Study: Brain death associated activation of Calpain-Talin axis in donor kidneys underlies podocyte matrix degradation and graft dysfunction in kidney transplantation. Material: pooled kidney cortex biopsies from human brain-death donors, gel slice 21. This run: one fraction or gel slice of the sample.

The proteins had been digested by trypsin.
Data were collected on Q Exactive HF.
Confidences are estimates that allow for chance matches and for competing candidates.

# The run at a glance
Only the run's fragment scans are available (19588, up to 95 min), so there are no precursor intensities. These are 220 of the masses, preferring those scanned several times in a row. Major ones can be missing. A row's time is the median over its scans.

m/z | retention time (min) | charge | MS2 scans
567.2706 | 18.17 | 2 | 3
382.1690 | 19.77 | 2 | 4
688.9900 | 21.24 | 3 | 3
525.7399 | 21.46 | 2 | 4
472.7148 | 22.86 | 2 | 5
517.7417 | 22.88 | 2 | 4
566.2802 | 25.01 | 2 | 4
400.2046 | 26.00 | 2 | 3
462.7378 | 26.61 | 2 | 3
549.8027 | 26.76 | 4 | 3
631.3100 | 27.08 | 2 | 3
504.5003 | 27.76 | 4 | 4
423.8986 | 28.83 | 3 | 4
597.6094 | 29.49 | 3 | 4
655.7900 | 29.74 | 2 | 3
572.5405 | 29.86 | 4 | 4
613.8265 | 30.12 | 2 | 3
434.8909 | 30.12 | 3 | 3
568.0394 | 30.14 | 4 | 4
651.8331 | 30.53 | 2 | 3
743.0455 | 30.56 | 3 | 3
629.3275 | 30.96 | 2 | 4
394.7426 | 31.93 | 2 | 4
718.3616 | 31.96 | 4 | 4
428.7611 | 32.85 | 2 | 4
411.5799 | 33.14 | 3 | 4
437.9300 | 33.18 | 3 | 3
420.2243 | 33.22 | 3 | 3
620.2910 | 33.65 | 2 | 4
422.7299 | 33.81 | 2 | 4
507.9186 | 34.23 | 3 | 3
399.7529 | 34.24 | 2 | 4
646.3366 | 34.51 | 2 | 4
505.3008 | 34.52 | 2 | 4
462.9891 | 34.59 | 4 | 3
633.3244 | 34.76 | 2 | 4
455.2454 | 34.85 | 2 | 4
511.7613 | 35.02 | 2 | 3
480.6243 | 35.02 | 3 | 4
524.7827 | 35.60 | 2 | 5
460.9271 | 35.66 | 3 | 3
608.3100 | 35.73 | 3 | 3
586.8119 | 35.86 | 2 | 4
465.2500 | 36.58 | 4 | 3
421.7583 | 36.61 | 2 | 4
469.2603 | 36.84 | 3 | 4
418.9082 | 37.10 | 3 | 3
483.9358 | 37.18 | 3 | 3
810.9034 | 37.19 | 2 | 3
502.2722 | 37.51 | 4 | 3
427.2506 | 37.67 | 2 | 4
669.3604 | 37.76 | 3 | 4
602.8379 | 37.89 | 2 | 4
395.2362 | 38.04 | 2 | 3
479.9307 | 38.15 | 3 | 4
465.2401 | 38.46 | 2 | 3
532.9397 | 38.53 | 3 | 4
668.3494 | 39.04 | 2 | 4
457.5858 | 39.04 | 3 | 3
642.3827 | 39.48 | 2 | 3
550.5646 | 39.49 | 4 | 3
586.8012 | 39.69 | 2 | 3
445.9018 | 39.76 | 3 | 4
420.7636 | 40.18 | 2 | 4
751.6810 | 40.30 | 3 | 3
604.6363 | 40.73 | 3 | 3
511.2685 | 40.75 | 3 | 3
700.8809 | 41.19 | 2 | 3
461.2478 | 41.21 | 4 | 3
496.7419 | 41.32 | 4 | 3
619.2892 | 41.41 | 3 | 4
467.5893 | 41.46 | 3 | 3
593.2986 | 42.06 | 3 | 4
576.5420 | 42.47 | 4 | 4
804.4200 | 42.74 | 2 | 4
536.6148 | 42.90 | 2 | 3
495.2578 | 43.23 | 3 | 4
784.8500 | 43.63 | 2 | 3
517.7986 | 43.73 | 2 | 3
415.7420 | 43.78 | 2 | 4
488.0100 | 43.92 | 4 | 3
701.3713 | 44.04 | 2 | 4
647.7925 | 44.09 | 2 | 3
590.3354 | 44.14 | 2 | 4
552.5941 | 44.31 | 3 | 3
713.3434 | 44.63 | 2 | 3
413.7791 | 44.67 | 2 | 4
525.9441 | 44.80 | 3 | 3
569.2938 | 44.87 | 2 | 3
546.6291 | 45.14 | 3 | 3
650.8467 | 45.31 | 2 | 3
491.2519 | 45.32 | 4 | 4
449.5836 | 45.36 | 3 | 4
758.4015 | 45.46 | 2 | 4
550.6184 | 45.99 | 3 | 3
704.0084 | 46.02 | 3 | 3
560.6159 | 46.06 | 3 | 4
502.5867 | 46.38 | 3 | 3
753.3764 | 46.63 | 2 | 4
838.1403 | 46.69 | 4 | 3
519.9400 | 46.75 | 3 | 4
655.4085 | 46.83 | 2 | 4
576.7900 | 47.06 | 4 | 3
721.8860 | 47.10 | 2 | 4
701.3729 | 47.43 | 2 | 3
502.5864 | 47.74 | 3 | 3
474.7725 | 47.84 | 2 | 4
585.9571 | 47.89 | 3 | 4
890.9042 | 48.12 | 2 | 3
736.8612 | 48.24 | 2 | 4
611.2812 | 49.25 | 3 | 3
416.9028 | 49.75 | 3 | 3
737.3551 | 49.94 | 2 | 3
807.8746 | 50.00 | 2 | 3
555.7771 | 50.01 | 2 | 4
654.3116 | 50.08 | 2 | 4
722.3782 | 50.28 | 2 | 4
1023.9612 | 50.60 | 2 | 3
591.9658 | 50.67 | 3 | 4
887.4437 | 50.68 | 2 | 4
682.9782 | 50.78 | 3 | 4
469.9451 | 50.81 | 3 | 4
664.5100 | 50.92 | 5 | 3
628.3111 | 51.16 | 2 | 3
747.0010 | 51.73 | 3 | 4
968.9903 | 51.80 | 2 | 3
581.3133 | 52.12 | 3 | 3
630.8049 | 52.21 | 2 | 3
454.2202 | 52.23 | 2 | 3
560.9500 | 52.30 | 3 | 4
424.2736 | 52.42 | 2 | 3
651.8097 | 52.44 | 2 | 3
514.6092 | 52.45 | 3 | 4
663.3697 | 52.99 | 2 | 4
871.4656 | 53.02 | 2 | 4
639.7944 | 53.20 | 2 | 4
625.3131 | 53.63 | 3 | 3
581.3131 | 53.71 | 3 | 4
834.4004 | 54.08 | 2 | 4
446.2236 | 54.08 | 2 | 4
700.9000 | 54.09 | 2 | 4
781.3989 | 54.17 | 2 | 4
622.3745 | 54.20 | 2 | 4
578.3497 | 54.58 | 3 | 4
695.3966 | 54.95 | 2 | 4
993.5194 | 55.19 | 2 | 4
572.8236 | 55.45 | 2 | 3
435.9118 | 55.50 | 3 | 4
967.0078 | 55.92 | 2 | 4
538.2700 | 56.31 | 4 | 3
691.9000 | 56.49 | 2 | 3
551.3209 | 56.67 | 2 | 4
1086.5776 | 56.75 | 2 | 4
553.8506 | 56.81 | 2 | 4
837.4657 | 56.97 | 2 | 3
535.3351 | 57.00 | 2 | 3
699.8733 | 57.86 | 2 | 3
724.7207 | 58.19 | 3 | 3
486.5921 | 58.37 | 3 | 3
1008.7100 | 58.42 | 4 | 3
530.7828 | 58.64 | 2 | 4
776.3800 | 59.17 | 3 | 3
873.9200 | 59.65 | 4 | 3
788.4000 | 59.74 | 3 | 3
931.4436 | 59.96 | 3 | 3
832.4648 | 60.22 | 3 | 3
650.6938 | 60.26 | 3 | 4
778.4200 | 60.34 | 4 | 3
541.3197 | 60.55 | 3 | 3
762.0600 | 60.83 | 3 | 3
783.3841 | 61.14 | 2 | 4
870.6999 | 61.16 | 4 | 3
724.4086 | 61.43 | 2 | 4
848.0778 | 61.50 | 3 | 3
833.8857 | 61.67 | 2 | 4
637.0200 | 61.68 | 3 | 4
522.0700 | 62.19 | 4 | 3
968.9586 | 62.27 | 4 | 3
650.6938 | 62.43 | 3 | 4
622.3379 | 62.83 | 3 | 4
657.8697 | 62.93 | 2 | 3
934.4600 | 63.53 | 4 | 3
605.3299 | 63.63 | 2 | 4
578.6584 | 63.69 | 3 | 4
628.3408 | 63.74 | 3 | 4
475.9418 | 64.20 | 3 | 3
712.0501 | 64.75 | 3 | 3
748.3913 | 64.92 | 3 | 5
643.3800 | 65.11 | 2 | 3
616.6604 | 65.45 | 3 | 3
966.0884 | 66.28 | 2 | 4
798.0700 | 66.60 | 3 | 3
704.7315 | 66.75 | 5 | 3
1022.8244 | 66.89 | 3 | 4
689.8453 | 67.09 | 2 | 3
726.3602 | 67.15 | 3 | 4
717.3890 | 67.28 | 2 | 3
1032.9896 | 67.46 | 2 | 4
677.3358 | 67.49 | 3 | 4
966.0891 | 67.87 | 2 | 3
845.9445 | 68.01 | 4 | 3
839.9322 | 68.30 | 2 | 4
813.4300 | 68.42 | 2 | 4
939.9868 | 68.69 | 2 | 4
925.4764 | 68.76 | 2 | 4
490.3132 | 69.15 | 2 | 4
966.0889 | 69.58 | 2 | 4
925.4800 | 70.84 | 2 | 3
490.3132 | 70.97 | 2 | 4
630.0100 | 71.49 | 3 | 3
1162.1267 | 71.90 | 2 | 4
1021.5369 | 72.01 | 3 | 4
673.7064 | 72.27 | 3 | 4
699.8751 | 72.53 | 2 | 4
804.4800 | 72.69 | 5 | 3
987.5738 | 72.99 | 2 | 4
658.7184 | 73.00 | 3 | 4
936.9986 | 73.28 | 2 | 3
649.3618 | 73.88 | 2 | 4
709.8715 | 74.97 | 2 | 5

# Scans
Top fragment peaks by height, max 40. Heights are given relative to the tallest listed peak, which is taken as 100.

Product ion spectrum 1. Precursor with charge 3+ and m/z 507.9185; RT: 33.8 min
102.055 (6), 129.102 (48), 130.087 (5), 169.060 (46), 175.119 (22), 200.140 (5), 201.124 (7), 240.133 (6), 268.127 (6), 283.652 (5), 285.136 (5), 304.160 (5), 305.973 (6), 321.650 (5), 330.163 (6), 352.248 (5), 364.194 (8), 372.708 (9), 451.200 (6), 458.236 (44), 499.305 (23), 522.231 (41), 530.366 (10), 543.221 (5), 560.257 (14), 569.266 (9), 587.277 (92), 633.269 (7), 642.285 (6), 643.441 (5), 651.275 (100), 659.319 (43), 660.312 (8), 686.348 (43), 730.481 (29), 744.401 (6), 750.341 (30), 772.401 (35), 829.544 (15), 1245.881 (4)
Leading candidate: VKEGMNIVEAM[Oxidation]ER
Estimated probability: 0.99
Alternative assignments: none close
From: Peptidyl-prolyl cis-trans isomerase A (PPIA, P62937)
Fragment matches:
175.119 y(1)
304.160 y(2)
451.200 y(3)
522.231 y(4)
651.275 y(5)
750.341 y(6)
659.319 b(6)
330.163 b(6)^2+
772.401 b(7)
458.236 y(4)-CH4SO
587.277 y(5)-CH4SO
633.269 y(5)-H2O
686.348 y(6)-CH4SO
642.285 b(6)-NH3
321.650 b(6)-NH3^2+
744.401 a(7)
102.055 Imm-E

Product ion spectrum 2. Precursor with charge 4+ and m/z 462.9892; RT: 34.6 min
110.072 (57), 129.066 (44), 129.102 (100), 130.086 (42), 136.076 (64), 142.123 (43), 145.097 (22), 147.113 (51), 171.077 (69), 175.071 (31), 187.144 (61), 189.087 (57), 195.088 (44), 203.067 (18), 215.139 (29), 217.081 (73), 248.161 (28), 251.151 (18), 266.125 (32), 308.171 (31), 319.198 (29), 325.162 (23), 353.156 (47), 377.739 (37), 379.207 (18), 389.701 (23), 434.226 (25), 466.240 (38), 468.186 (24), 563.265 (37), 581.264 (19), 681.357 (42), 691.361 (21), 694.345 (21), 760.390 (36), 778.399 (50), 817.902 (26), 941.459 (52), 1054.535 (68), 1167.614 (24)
Leading candidate: ITDSAGHILYSKEDATK
Estimated probability: 0.99
Alternative assignments: none close
From: Transmembrane emp24 domain-containing protein 10 (TMED10, P49755)
Fragment matches:
147.113 y(1)
248.161 y(2)
319.198 y(3)
434.226 y(4)
563.265 y(5)
691.361 y(6)
778.399 y(7)
389.701 y(7)^2+
941.459 y(8)
1054.535 y(9)
1167.614 y(10)
681.357 y(12)^2+
760.390 y(14)^2+
817.902 y(15)^2+
215.139 b(2)
129.102 y(1)-H2O
130.086 y(1)-NH3
187.144 a(2)
129.066 internal AG
175.071 internal DS-CO
189.087 internal TD-CO
195.088 internal GH
203.067 internal DS
217.081 internal TD
251.151 internal HI
266.125 internal AGH
308.171 internal GHI
353.156 internal SAGH
379.207 internal AGHI
110.072 Imm-H
136.076 Imm-Y

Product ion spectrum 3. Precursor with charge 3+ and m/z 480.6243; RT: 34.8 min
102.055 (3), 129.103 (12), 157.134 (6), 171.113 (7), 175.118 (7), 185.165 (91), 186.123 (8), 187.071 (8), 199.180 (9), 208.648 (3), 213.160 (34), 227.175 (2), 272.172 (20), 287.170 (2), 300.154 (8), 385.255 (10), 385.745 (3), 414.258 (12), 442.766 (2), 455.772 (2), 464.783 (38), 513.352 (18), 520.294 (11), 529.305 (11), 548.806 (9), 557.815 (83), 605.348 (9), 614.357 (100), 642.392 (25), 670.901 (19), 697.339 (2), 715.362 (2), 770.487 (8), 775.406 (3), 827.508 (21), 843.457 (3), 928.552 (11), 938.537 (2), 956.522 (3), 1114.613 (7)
Leading candidate: VLLGETGKEKLPR
Estimated probability: 0.99
Alternative assignments: none close
From: Small ribosomal subunit protein uS17 (RPS11, P62280)
Fragment matches:
175.118 y(1)
272.172 y(2)
385.255 y(3)
513.352 y(4)
642.392 y(5)
770.487 y(6)
385.745 y(6)^2+
827.508 y(7)
414.258 y(7)^2+
928.552 y(8)
464.783 y(8)^2+
529.305 y(9)^2+
1114.613 y(10)
557.815 y(10)^2+
614.357 y(11)^2+
670.901 y(12)^2+
213.160 b(2)
455.772 y(8)-H2O^2+
520.294 y(9)-H2O^2+
548.806 y(10)-H2O^2+
605.348 y(11)-H2O^2+
185.165 a(2)
171.113 internal LG
186.123 internal GK
187.071 internal GE
199.180 internal LL-CO
227.175 internal LL
287.170 internal TGK
300.154 internal LGE
102.055 Imm-E

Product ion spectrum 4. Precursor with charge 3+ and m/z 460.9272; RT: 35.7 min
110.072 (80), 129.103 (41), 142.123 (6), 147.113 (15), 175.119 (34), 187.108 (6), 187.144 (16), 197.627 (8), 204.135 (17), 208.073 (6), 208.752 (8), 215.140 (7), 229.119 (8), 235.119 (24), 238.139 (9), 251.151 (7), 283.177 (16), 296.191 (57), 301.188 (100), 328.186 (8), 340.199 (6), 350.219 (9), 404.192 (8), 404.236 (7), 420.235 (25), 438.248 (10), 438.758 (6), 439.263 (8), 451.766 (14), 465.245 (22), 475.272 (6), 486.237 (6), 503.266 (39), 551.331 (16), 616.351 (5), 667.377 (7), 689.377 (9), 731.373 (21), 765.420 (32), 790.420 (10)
Leading candidate: KQM[Oxidation]VIDVLHPGK
Estimated probability: 0.99
Alternative assignments: none close
From: Small ribosomal subunit protein eS24 (RPS24, P62847)
Fragment matches:
147.113 y(1)
204.135 y(2)
301.188 y(3)
438.248 y(4)
551.331 y(5)
765.420 y(7)
404.192 b(3)
503.266 b(4)
616.351 b(5)
731.373 b(6)
129.103 y(1)-H2O
187.108 y(2)-NH3
283.177 y(3)-H2O
420.235 y(4)-H2O
340.199 b(3)-CH4SO
486.237 b(4)-NH3
667.377 b(6)-CH4SO
475.272 a(4)
229.119 internal ID
235.119 internal HP
251.151 internal LH
328.186 internal VID
350.219 internal VLH
465.245 internal DVLH
110.072 Imm-H

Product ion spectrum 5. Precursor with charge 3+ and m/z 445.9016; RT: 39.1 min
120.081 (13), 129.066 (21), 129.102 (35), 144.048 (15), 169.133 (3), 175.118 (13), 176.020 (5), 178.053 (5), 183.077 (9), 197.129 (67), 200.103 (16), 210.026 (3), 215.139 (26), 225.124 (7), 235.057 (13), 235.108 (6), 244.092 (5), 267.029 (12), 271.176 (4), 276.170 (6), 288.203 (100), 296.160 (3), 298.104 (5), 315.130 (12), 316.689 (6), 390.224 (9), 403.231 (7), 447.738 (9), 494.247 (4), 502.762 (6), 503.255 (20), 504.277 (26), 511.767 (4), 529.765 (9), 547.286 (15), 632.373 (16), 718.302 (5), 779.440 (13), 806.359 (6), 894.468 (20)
Leading candidate: EIAQDFKTDLR
Estimated probability: 0.99
Alternative assignments: none close
From: Histone H3.3 (H3-3A, P84243) (or a close relative)
Fragment matches:
175.118 y(1)
288.203 y(2)
403.231 y(3)
504.277 y(4)
632.373 y(5)
316.689 y(5)^2+
779.440 y(6)
390.224 y(6)^2+
894.468 y(7)
447.738 y(7)^2+
511.767 y(8)^2+
547.286 y(9)^2+
271.176 y(2)-NH3
502.762 y(8)-H2O^2+
503.255 y(8)-NH3^2+
225.124 b(2)-H2O
296.160 b(3)-H2O
215.139 a(2)
200.103 internal AQ
244.092 internal QD
276.170 internal FK
315.130 internal AQD
120.081 Imm-F

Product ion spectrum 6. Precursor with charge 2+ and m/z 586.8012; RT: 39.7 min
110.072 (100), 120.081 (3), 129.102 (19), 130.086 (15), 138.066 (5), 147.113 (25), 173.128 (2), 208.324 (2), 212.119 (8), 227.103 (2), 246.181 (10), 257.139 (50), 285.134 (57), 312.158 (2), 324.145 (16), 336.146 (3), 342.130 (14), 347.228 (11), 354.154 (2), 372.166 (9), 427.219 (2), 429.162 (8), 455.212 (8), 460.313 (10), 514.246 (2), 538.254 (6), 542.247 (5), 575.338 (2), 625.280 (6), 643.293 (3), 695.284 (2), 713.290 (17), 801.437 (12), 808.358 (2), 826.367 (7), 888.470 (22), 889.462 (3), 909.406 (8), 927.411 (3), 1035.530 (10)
Leading candidate: HFSPEDLTVK
Estimated probability: 0.99
Alternative assignments: none close
From: Alpha-crystallin A chain (CRYAA, P02489)
Fragment matches:
147.113 y(1)
246.181 y(2)
347.228 y(3)
460.313 y(4)
575.338 y(5)
801.437 y(7)
888.470 y(8)
1035.530 y(9)
285.134 b(2)
372.166 b(3)
713.290 b(6)
826.367 b(7)
927.411 b(8)
129.102 y(1)-H2O
130.086 y(1)-NH3
354.154 b(3)-H2O
695.284 b(6)-H2O
808.358 b(7)-H2O
909.406 b(8)-H2O
455.212 b(8)-H2O^2+
257.139 a(2)
227.103 internal PE
342.130 internal PED
429.162 internal SPED
110.072 Imm-H
120.081 Imm-F

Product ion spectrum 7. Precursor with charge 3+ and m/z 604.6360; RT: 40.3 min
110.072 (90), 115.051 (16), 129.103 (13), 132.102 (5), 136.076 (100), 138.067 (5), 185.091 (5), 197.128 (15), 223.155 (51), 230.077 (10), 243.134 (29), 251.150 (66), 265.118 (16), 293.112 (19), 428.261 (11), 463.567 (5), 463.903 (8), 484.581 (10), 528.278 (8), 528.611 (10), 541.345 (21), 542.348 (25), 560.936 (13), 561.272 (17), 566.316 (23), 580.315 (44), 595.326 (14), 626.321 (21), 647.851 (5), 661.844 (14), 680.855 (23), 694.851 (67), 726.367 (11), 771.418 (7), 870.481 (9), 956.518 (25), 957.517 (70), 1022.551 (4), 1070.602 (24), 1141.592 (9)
Leading candidate: GGDPSKEPERVVHYEI
Estimated probability: 0.90
Alternative assignments: none close
From: NADH dehydrogenase [ubiquinone] 1 beta subcomplex subunit 8, mitochondrial (NDUFB8, O95169)
Fragment matches:
132.102 y(1)
561.272 y(4)
1141.592 y(9)
528.278 y(13)^3+
115.051 b(2)
230.077 b(3)
626.321 b(12)^2+
694.851 b(13)^2+
243.134 y(2)-H2O
110.072 Imm-H
136.076 Imm-Y
528.611 y(13)^3+ isotope

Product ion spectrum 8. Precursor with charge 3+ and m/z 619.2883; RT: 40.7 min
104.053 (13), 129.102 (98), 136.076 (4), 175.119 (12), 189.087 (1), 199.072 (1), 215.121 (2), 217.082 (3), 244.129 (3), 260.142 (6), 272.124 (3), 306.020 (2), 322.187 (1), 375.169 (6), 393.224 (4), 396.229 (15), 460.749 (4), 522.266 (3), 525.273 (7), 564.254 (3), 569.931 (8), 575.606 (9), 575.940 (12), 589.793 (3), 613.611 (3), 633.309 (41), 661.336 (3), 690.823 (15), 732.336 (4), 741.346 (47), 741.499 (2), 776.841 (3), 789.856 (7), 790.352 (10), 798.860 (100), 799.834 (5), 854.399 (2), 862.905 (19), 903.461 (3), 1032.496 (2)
Leading candidate: MKDTDSEEEIREAFR
Estimated probability: 0.99
Alternative assignments: none close
From: Calmodulin-1 (CALM1, P0DP23)
Fragment matches:
175.119 y(1)
322.187 y(2)
393.224 y(3)
522.266 y(4)
396.229 y(6)^2+
460.749 y(7)^2+
525.273 y(8)^2+
589.793 y(9)^2+
633.309 y(10)^2+
690.823 y(11)^2+
741.346 y(12)^2+
798.860 y(13)^2+
862.905 y(14)^2+
575.606 y(14)^3+
260.142 b(2)
375.169 b(3)
661.336 y(5)-NH3
903.461 y(7)-NH3
732.336 y(12)-H2O^2+
789.856 y(13)-H2O^2+
790.352 y(13)-NH3^2+
854.399 y(14)-NH3^2+
613.611 parent-NH3^3+
189.087 internal DT-CO
199.072 internal DT-H2O
217.082 internal DT
244.129 internal KD
104.053 Imm-M
575.940 y(14)^3+ isotope

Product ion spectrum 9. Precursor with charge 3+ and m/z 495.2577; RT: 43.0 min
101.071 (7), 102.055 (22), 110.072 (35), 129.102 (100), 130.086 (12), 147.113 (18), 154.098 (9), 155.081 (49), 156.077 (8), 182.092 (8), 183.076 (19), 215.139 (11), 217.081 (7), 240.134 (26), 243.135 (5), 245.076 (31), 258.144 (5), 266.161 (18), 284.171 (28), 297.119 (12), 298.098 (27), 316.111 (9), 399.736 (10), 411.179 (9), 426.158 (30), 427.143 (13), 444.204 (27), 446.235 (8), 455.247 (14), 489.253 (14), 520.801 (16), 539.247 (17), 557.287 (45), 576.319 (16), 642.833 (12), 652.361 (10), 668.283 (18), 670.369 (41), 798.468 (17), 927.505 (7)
Leading candidate: QADEIEKILC[Carbamidomethyl]HK
Estimated probability: 0.99
Alternative assignments: none close
From: Actin-related protein 2/3 complex subunit 4 (ARPC4, P59998)
Fragment matches:
147.113 y(1)
284.171 y(2)
444.204 y(3)
557.287 y(4)
670.369 y(5)
798.468 y(6)
399.736 y(6)^2+
927.505 y(7)
520.801 y(8)^2+
642.833 y(10)^2+
129.102 y(1)-H2O
130.086 y(1)-NH3
266.161 y(2)-H2O
455.247 y(7)-H2O^2+
576.319 y(9)-H2O^2+
182.092 b(2)-H2O
183.076 b(2)-NH3
297.119 b(3)-H2O
426.158 b(4)-H2O
427.143 b(4)-NH3
539.247 b(5)-H2O
668.283 b(6)-H2O
101.071 a(1)
489.253 parent-H2O^3+
215.139 internal EI-CO
217.081 internal DE-CO
240.134 internal EK-H2O
243.135 internal EI
245.076 internal DE
258.144 internal EK
298.098 internal C[Carbamidomethyl]H
411.179 internal LC[Carbamidomethyl]H
102.055 Imm-E
110.072 Imm-H

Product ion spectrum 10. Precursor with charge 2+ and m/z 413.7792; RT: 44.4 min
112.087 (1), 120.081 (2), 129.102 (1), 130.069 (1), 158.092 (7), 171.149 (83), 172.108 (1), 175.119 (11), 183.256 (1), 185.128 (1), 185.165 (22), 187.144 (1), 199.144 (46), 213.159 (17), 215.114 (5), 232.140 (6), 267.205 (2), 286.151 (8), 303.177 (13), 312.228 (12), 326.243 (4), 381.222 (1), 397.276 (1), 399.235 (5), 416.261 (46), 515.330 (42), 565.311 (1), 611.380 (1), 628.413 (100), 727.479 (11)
Leading candidate: VVLVLAGR
Estimated probability: 0.99
Alternative assignments: none close
From: Large ribosomal subunit protein eL27 (RPL27, P61353)
Fragment matches:
175.119 y(1)
232.140 y(2)
303.177 y(3)
416.261 y(4)
515.330 y(5)
628.413 y(6)
727.479 y(7)
199.144 b(2)
312.228 b(3)
158.092 y(1)-NH3
215.114 y(2)-NH3
286.151 y(3)-NH3
399.235 y(4)-NH3
171.149 a(2)
185.128 internal LA
185.165 internal VL-CO
213.159 internal VL
326.243 internal LVL
112.087 Imm-R-NH3

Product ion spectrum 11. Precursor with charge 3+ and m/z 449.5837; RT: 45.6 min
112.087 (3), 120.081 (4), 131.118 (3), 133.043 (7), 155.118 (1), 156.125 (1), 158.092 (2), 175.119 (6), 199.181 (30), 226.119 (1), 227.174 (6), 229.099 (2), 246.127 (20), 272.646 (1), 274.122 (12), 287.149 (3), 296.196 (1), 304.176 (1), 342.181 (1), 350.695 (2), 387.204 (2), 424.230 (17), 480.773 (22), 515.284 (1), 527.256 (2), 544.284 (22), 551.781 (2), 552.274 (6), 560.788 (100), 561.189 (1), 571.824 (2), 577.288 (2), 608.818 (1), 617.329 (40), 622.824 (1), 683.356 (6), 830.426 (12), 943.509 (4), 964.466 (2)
Leading candidate: ILC[Carbamidomethyl]LFRPQSGR
Estimated probability: 0.99
Alternative assignments: none close
From: 5-hydroxymethyl-dUMP N-hydrolase (DNPH1, O43598)
Fragment matches:
175.119 y(1)
544.284 y(5)
272.646 y(5)^2+
350.695 y(6)^2+
424.230 y(7)^2+
480.773 y(8)^2+
560.788 y(9)^2+
617.329 y(10)^2+
227.174 b(2)
387.204 b(3)
158.092 y(1)-NH3
527.256 y(5)-NH3
683.356 y(6)-NH3
342.181 y(6)-NH3^2+
830.426 y(7)-NH3
943.509 y(8)-NH3
551.781 y(9)-H2O^2+
552.274 y(9)-NH3^2+
608.818 y(10)-NH3^2+
199.181 a(2)
226.119 internal PQ
246.127 internal LC[Carbamidomethyl]-CO
274.122 internal LC[Carbamidomethyl]
304.176 internal FR
577.288 internal C[Carbamidomethyl]LFR
112.087 Imm-R-NH3
120.081 Imm-F
133.043 Imm-C(cam)

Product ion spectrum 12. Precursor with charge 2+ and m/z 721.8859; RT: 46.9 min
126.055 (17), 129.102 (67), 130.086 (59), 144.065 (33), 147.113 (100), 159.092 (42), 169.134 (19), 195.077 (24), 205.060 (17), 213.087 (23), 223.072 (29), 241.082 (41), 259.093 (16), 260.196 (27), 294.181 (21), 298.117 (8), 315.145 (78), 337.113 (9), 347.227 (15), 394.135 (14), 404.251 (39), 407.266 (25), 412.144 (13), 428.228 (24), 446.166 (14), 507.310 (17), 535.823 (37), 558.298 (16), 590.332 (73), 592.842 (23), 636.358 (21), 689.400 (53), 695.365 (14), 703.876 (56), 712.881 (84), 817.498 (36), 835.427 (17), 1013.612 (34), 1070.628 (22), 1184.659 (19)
Leading candidate: [Acetyl]-ESNGPVKVWGSIK
Estimated probability: 0.80
Alternative assignments: none close
From: Superoxide dismutase [Cu-Zn] (SOD1, P00441), if the peptide is right
Fragment matches:
147.113 y(1)
260.196 y(2)
347.227 y(3)
404.251 y(4)
590.332 y(5)
689.400 y(6)
817.498 y(7)
1013.612 y(9)
507.310 y(9)^2+
1070.628 y(10)
535.823 y(10)^2+
1184.659 y(11)
592.842 y(11)^2+
636.358 y(12)^2+
259.093 b(2)
129.102 y(1)-H2O
130.086 y(1)-NH3
241.082 b(2)-H2O
412.144 b(4)-H2O
835.427 b(8)-H2O
144.065 a(1)
712.881 parent-H2O^2+
159.092 Imm-W

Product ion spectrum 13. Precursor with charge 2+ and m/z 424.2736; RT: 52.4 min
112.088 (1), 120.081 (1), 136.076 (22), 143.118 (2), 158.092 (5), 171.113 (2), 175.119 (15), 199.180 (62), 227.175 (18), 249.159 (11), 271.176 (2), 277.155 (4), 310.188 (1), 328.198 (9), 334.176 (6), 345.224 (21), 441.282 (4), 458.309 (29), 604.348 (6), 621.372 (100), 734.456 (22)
Leading candidate: LLYLGIR
Estimated probability: 0.99
Alternative assignments: none close
From: Optic atrophy 3 protein (OPA3, Q9H6K4)
Fragment matches:
175.119 y(1)
345.224 y(3)
458.309 y(4)
621.372 y(5)
734.456 y(6)
227.175 b(2)
158.092 y(1)-NH3
271.176 y(2)-NH3
328.198 y(3)-NH3
441.282 y(4)-NH3
604.348 y(5)-NH3
199.180 a(2)
143.118 internal LG-CO
171.113 internal LG
249.159 internal LY-CO
277.155 internal LY
334.176 internal YLG
112.088 Imm-R-NH3
136.076 Imm-Y

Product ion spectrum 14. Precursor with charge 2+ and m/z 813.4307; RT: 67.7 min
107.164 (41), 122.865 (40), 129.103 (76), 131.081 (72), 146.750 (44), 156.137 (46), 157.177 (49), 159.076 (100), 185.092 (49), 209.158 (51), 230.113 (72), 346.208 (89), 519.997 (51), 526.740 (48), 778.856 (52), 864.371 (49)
Leading candidate: SAAGATFDLSLFVAQK
Estimated probability: 0.60
Alternative assignments: none close
From: Mitochondrial import receptor subunit TOM22 homolog (TOMM22, Q9NS69), if the peptide is right
Fragment matches:
346.208 y(3)
159.076 b(2)
230.113 b(3)
129.103 y(1)-H2O
131.081 a(2)

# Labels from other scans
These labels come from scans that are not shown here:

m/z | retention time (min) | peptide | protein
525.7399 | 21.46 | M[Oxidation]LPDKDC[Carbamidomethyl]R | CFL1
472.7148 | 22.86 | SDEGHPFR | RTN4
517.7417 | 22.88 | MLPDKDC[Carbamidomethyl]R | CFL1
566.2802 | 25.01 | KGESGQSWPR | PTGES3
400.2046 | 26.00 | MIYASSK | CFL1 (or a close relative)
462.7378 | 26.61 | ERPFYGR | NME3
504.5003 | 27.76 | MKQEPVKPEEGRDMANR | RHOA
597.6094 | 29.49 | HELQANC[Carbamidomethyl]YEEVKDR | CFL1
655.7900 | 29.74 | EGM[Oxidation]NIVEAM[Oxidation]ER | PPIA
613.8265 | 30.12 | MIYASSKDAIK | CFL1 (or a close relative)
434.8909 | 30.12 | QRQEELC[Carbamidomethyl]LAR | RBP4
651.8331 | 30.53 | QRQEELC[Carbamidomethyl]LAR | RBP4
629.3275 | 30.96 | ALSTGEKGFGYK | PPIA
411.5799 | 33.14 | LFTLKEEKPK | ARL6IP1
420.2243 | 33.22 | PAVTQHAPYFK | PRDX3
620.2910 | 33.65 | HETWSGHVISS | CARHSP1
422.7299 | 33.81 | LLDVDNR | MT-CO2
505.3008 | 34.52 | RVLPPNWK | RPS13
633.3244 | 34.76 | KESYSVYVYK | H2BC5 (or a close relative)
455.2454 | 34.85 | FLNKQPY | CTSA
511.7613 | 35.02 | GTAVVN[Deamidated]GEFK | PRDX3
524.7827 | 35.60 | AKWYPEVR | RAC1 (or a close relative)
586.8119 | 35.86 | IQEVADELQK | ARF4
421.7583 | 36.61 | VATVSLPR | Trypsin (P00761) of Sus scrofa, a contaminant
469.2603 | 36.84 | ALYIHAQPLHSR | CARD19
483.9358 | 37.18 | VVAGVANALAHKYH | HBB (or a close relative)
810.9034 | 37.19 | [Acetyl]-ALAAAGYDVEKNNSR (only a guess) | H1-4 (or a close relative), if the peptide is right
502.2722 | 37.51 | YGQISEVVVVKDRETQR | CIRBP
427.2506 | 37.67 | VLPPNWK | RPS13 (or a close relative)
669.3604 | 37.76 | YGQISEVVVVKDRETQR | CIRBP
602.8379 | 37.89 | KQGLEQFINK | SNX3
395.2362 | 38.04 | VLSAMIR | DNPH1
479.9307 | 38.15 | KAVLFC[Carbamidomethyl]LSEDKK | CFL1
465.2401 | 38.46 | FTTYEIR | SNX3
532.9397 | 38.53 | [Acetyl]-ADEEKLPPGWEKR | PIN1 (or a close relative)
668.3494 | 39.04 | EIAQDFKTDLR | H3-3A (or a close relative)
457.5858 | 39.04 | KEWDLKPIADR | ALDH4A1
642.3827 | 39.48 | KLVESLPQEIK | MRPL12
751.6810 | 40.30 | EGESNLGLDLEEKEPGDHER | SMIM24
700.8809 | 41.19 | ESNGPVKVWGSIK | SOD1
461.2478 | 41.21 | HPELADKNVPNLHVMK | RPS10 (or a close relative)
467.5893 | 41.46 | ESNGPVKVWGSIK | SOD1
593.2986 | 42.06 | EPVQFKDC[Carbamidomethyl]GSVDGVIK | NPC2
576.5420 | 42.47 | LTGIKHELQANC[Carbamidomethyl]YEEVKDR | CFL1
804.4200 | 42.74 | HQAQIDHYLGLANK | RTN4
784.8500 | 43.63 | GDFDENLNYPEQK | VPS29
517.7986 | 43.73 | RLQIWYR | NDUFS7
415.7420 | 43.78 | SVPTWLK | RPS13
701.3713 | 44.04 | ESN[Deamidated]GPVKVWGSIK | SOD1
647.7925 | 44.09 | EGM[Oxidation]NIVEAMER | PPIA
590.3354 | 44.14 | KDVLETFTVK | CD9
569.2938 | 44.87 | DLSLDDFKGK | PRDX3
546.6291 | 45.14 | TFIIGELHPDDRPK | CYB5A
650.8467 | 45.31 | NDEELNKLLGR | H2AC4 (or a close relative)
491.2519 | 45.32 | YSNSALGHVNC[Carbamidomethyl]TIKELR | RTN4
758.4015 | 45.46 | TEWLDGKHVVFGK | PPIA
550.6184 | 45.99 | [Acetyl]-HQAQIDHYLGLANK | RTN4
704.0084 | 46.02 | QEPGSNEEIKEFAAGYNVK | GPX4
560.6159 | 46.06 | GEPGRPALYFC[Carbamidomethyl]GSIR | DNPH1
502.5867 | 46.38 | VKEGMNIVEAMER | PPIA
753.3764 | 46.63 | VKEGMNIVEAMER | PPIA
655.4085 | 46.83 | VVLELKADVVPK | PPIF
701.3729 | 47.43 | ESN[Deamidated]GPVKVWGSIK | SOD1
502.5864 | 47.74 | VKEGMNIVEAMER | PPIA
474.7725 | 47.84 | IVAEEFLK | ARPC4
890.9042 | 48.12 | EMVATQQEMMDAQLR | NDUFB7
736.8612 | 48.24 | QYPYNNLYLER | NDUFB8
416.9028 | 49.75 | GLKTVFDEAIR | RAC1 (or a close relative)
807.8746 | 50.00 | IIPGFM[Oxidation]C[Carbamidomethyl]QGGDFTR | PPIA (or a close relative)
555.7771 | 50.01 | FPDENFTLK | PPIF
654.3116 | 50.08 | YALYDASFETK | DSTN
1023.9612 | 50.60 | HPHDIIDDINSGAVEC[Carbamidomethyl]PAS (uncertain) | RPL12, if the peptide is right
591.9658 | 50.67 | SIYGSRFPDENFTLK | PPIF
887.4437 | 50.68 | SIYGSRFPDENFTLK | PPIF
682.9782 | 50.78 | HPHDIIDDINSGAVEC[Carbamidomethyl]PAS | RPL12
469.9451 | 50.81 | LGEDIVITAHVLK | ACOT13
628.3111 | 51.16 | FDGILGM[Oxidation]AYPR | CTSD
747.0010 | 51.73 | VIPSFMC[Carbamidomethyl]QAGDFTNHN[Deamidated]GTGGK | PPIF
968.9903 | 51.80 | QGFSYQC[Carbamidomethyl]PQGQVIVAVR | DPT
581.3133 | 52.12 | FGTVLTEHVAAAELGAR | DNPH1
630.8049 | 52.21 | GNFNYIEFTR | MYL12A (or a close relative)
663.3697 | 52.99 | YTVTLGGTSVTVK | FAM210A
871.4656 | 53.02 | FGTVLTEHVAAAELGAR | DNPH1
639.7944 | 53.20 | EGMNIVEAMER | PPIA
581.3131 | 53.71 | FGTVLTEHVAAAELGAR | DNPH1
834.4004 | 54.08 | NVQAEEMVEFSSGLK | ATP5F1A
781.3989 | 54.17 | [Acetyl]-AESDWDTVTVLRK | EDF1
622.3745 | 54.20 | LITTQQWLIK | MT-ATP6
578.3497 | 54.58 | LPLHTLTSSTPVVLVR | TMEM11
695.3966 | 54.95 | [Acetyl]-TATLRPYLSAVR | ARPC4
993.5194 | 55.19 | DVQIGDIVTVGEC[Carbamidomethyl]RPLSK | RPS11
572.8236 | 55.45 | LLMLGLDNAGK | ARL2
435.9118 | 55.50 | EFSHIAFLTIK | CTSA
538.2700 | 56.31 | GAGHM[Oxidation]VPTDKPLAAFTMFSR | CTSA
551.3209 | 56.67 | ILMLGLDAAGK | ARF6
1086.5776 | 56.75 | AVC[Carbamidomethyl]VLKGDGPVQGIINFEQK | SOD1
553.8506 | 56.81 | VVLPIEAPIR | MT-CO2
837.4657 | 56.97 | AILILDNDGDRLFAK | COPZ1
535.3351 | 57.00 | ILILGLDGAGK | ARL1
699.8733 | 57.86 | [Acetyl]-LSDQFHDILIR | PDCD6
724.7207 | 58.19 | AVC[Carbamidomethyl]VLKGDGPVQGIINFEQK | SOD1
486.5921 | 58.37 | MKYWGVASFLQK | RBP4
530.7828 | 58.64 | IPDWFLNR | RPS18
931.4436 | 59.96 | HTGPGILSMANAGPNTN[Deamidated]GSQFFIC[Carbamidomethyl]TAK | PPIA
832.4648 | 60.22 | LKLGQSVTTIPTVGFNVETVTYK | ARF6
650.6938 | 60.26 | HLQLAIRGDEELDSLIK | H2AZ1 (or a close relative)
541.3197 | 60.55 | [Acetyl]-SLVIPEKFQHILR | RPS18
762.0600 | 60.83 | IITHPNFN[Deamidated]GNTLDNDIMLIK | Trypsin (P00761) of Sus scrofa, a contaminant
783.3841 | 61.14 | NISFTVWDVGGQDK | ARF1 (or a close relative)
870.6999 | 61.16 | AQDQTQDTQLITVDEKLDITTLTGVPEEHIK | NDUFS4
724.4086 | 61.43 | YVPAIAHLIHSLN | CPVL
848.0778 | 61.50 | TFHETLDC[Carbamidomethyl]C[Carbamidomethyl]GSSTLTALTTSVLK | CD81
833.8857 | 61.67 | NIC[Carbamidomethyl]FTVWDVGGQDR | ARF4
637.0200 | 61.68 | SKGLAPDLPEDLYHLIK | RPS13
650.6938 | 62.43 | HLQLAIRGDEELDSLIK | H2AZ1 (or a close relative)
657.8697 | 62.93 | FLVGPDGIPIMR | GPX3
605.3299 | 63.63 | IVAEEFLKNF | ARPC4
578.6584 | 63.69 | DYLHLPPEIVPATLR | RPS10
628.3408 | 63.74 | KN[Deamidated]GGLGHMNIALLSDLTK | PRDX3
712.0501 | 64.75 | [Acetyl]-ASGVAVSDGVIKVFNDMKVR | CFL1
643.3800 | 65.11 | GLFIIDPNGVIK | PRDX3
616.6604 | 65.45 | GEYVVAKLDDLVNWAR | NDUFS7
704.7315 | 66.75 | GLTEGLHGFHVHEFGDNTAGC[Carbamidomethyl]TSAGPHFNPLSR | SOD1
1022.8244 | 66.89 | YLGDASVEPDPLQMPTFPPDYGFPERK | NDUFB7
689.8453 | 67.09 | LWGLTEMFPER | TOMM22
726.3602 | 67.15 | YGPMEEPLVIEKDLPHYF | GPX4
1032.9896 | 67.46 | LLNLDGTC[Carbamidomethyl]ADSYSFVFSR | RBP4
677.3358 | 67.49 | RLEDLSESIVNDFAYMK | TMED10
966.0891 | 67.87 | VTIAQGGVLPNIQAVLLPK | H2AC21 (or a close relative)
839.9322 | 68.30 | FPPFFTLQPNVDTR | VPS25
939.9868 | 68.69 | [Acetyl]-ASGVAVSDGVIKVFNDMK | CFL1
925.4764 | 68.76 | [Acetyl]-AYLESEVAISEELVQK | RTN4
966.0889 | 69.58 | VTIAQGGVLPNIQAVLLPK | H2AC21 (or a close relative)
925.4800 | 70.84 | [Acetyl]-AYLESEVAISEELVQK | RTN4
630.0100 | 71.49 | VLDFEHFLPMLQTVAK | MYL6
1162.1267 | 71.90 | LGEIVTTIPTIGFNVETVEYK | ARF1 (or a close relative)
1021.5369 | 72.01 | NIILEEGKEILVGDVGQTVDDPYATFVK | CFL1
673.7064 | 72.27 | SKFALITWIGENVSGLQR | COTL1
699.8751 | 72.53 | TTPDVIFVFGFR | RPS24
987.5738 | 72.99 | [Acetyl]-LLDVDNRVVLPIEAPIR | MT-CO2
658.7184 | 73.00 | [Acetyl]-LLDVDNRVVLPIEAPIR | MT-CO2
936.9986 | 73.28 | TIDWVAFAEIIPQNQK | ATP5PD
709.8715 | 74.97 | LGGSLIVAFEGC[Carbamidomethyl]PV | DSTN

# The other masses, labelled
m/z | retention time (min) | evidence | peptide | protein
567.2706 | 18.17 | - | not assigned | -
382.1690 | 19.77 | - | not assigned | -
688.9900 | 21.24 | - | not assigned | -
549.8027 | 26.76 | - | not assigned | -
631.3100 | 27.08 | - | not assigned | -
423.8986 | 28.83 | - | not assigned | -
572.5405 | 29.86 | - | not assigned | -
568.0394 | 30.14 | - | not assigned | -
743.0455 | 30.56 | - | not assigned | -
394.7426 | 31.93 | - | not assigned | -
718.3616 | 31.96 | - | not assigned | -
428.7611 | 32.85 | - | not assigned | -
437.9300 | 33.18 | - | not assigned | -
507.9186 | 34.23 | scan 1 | VKEGMNIVEAM[Oxidation]ER | PPIA
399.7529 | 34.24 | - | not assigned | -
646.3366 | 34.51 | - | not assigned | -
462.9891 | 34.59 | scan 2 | ITDSAGHILYSKEDATK | TMED10
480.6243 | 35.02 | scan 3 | VLLGETGKEKLPR | RPS11
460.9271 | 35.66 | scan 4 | KQM[Oxidation]VIDVLHPGK | RPS24
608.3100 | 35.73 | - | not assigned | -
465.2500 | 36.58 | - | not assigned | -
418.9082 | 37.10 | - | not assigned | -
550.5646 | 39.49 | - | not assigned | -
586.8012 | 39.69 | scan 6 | HFSPEDLTVK | CRYAA
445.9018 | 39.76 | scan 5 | EIAQDFKTDLR | H3-3A (or a close relative)
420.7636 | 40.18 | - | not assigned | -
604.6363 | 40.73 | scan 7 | GGDPSKEPERVVHYEI | NDUFB8
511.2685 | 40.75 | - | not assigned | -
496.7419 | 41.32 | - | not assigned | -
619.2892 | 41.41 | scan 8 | MKDTDSEEEIREAFR | CALM1
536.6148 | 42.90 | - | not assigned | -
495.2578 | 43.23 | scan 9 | QADEIEKILC[Carbamidomethyl]HK | ARPC4
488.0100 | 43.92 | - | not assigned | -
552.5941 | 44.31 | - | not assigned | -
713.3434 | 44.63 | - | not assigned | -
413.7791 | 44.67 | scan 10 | VVLVLAGR | RPL27
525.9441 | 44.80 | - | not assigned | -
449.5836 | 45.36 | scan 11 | ILC[Carbamidomethyl]LFRPQSGR | DNPH1
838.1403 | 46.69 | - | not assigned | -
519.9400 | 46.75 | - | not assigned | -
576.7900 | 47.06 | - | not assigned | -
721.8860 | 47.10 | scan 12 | [Acetyl]-ESNGPVKVWGSIK (uncertain) | SOD1, if the peptide is right
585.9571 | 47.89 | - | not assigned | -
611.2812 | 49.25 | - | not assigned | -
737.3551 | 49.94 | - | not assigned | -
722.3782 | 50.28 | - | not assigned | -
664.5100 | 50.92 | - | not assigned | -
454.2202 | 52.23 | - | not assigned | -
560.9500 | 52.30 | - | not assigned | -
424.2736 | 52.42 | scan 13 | LLYLGIR | OPA3
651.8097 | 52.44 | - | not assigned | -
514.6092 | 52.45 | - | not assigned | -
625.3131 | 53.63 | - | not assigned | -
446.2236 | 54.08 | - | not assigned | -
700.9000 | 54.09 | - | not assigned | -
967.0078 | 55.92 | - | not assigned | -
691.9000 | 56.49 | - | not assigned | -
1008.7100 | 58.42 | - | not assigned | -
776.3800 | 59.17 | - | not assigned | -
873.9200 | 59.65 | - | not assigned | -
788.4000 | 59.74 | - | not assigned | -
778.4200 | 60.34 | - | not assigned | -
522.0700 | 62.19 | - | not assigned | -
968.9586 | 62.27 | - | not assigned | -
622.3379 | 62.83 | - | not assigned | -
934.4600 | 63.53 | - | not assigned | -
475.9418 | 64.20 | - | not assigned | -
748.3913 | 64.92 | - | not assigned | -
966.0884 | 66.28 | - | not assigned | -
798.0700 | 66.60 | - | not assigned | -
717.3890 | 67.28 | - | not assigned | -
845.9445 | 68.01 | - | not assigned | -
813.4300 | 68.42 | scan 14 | SAAGATFDLSLFVAQK (uncertain) | TOMM22, if the peptide is right
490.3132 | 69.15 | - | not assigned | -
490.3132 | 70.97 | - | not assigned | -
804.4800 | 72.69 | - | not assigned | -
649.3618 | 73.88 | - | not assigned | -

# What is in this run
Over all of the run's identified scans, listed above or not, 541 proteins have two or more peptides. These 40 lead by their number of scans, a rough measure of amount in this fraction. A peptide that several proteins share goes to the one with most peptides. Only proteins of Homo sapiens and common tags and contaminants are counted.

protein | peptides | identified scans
Peptidyl-prolyl cis-trans isomerase A (PPIA, P62937) | 14 | 137
Cofilin-1 (CFL1, P23528) | 31 | 133
Superoxide dismutase [Cu-Zn] (SOD1, P00441) | 18 | 83
ADP-ribosylation factor 1 (ARF1, P84077) (or a close relative) | 14 | 66
Retinol-binding protein 4 (RBP4, P02753) | 18 | 62
Myosin regulatory light chain 12A (MYL12A, P19105) (or a close relative) | 15 | 57
Reticulon-4 (RTN4, Q9NQC3) | 9 | 57
Small ribosomal subunit protein eS10 (RPS10, P46783) | 17 | 50
5-hydroxymethyl-dUMP N-hydrolase (DNPH1, O43598) | 14 | 48
Small ribosomal subunit protein uS13 (RPS18, P62269) | 25 | 44
Small ribosomal subunit protein uS15 (RPS13, P62277) | 16 | 42
Cytochrome c oxidase subunit 2 (MT-CO2, P00403) | 6 | 42
Rho-related GTP-binding protein RhoC (RHOC, P08134) | 17 | 39
Phospholipid hydroperoxide glutathione peroxidase GPX4 (GPX4, P36969) | 16 | 39
Small ribosomal subunit protein eS17 (RPS17, P08708) | 15 | 39
Peptidyl-prolyl cis-trans isomerase F, mitochondrial (PPIF, P30405) | 14 | 39
Histone H1.4 (H1-4, P10412) | 19 | 38
Destrin (DSTN, P60981) | 16 | 37
Transmembrane emp24 domain-containing protein 10 (TMED10, P49755) | 16 | 37
Thioredoxin-dependent peroxide reductase, mitochondrial (PRDX3, P30048) | 13 | 36
Actin-related protein 2/3 complex subunit 4 (ARPC4, P59998) | 16 | 35
Histone H2B type 1-D (H2BC5, P58876) (or a close relative) | 9 | 35
Eukaryotic translation initiation factor 5A-1 (EIF5A, P63241) | 17 | 31
Small ribosomal subunit protein uS17 (RPS11, P62280) | 17 | 31
Receptor expression-enhancing protein 5 (REEP5, Q00765) | 16 | 31
NADH dehydrogenase [ubiquinone] iron-sulfur protein 7, mitochondrial (NDUFS7, O75251) | 13 | 31
Large ribosomal subunit protein uL11 (RPL12, P30050) | 11 | 31
Sorting nexin-3 (SNX3, O60493) | 16 | 29
NPC intracellular cholesterol transporter 2 (NPC2, P61916) | 14 | 29
Transforming protein RhoA (RHOA, P61586) | 8 | 29
Calmodulin-1 (CALM1, P0DP23) | 8 | 28
Cold-inducible RNA-binding protein (CIRBP, Q14011) | 12 | 27
Nucleoside diphosphate kinase 3 (NME3, Q13232) | 15 | 26
Large ribosomal subunit protein eL28 (RPL28, P46779) | 14 | 26
Nucleoside diphosphate kinase B (NME2, P22392) | 11 | 26
Haptoglobin (HP, P00738) | 13 | 25
NADH dehydrogenase [ubiquinone] 1 alpha subcomplex subunit 8 (NDUFA8, P51970) | 10 | 25
Histone H3.3 (H3-3A, P84243) | 9 | 25
ATP synthase F(1) complex subunit alpha, mitochondrial (ATP5F1A, P25705) | 20 | 24
Cofilin-2 (CFL2, Q9Y281) | 12 | 24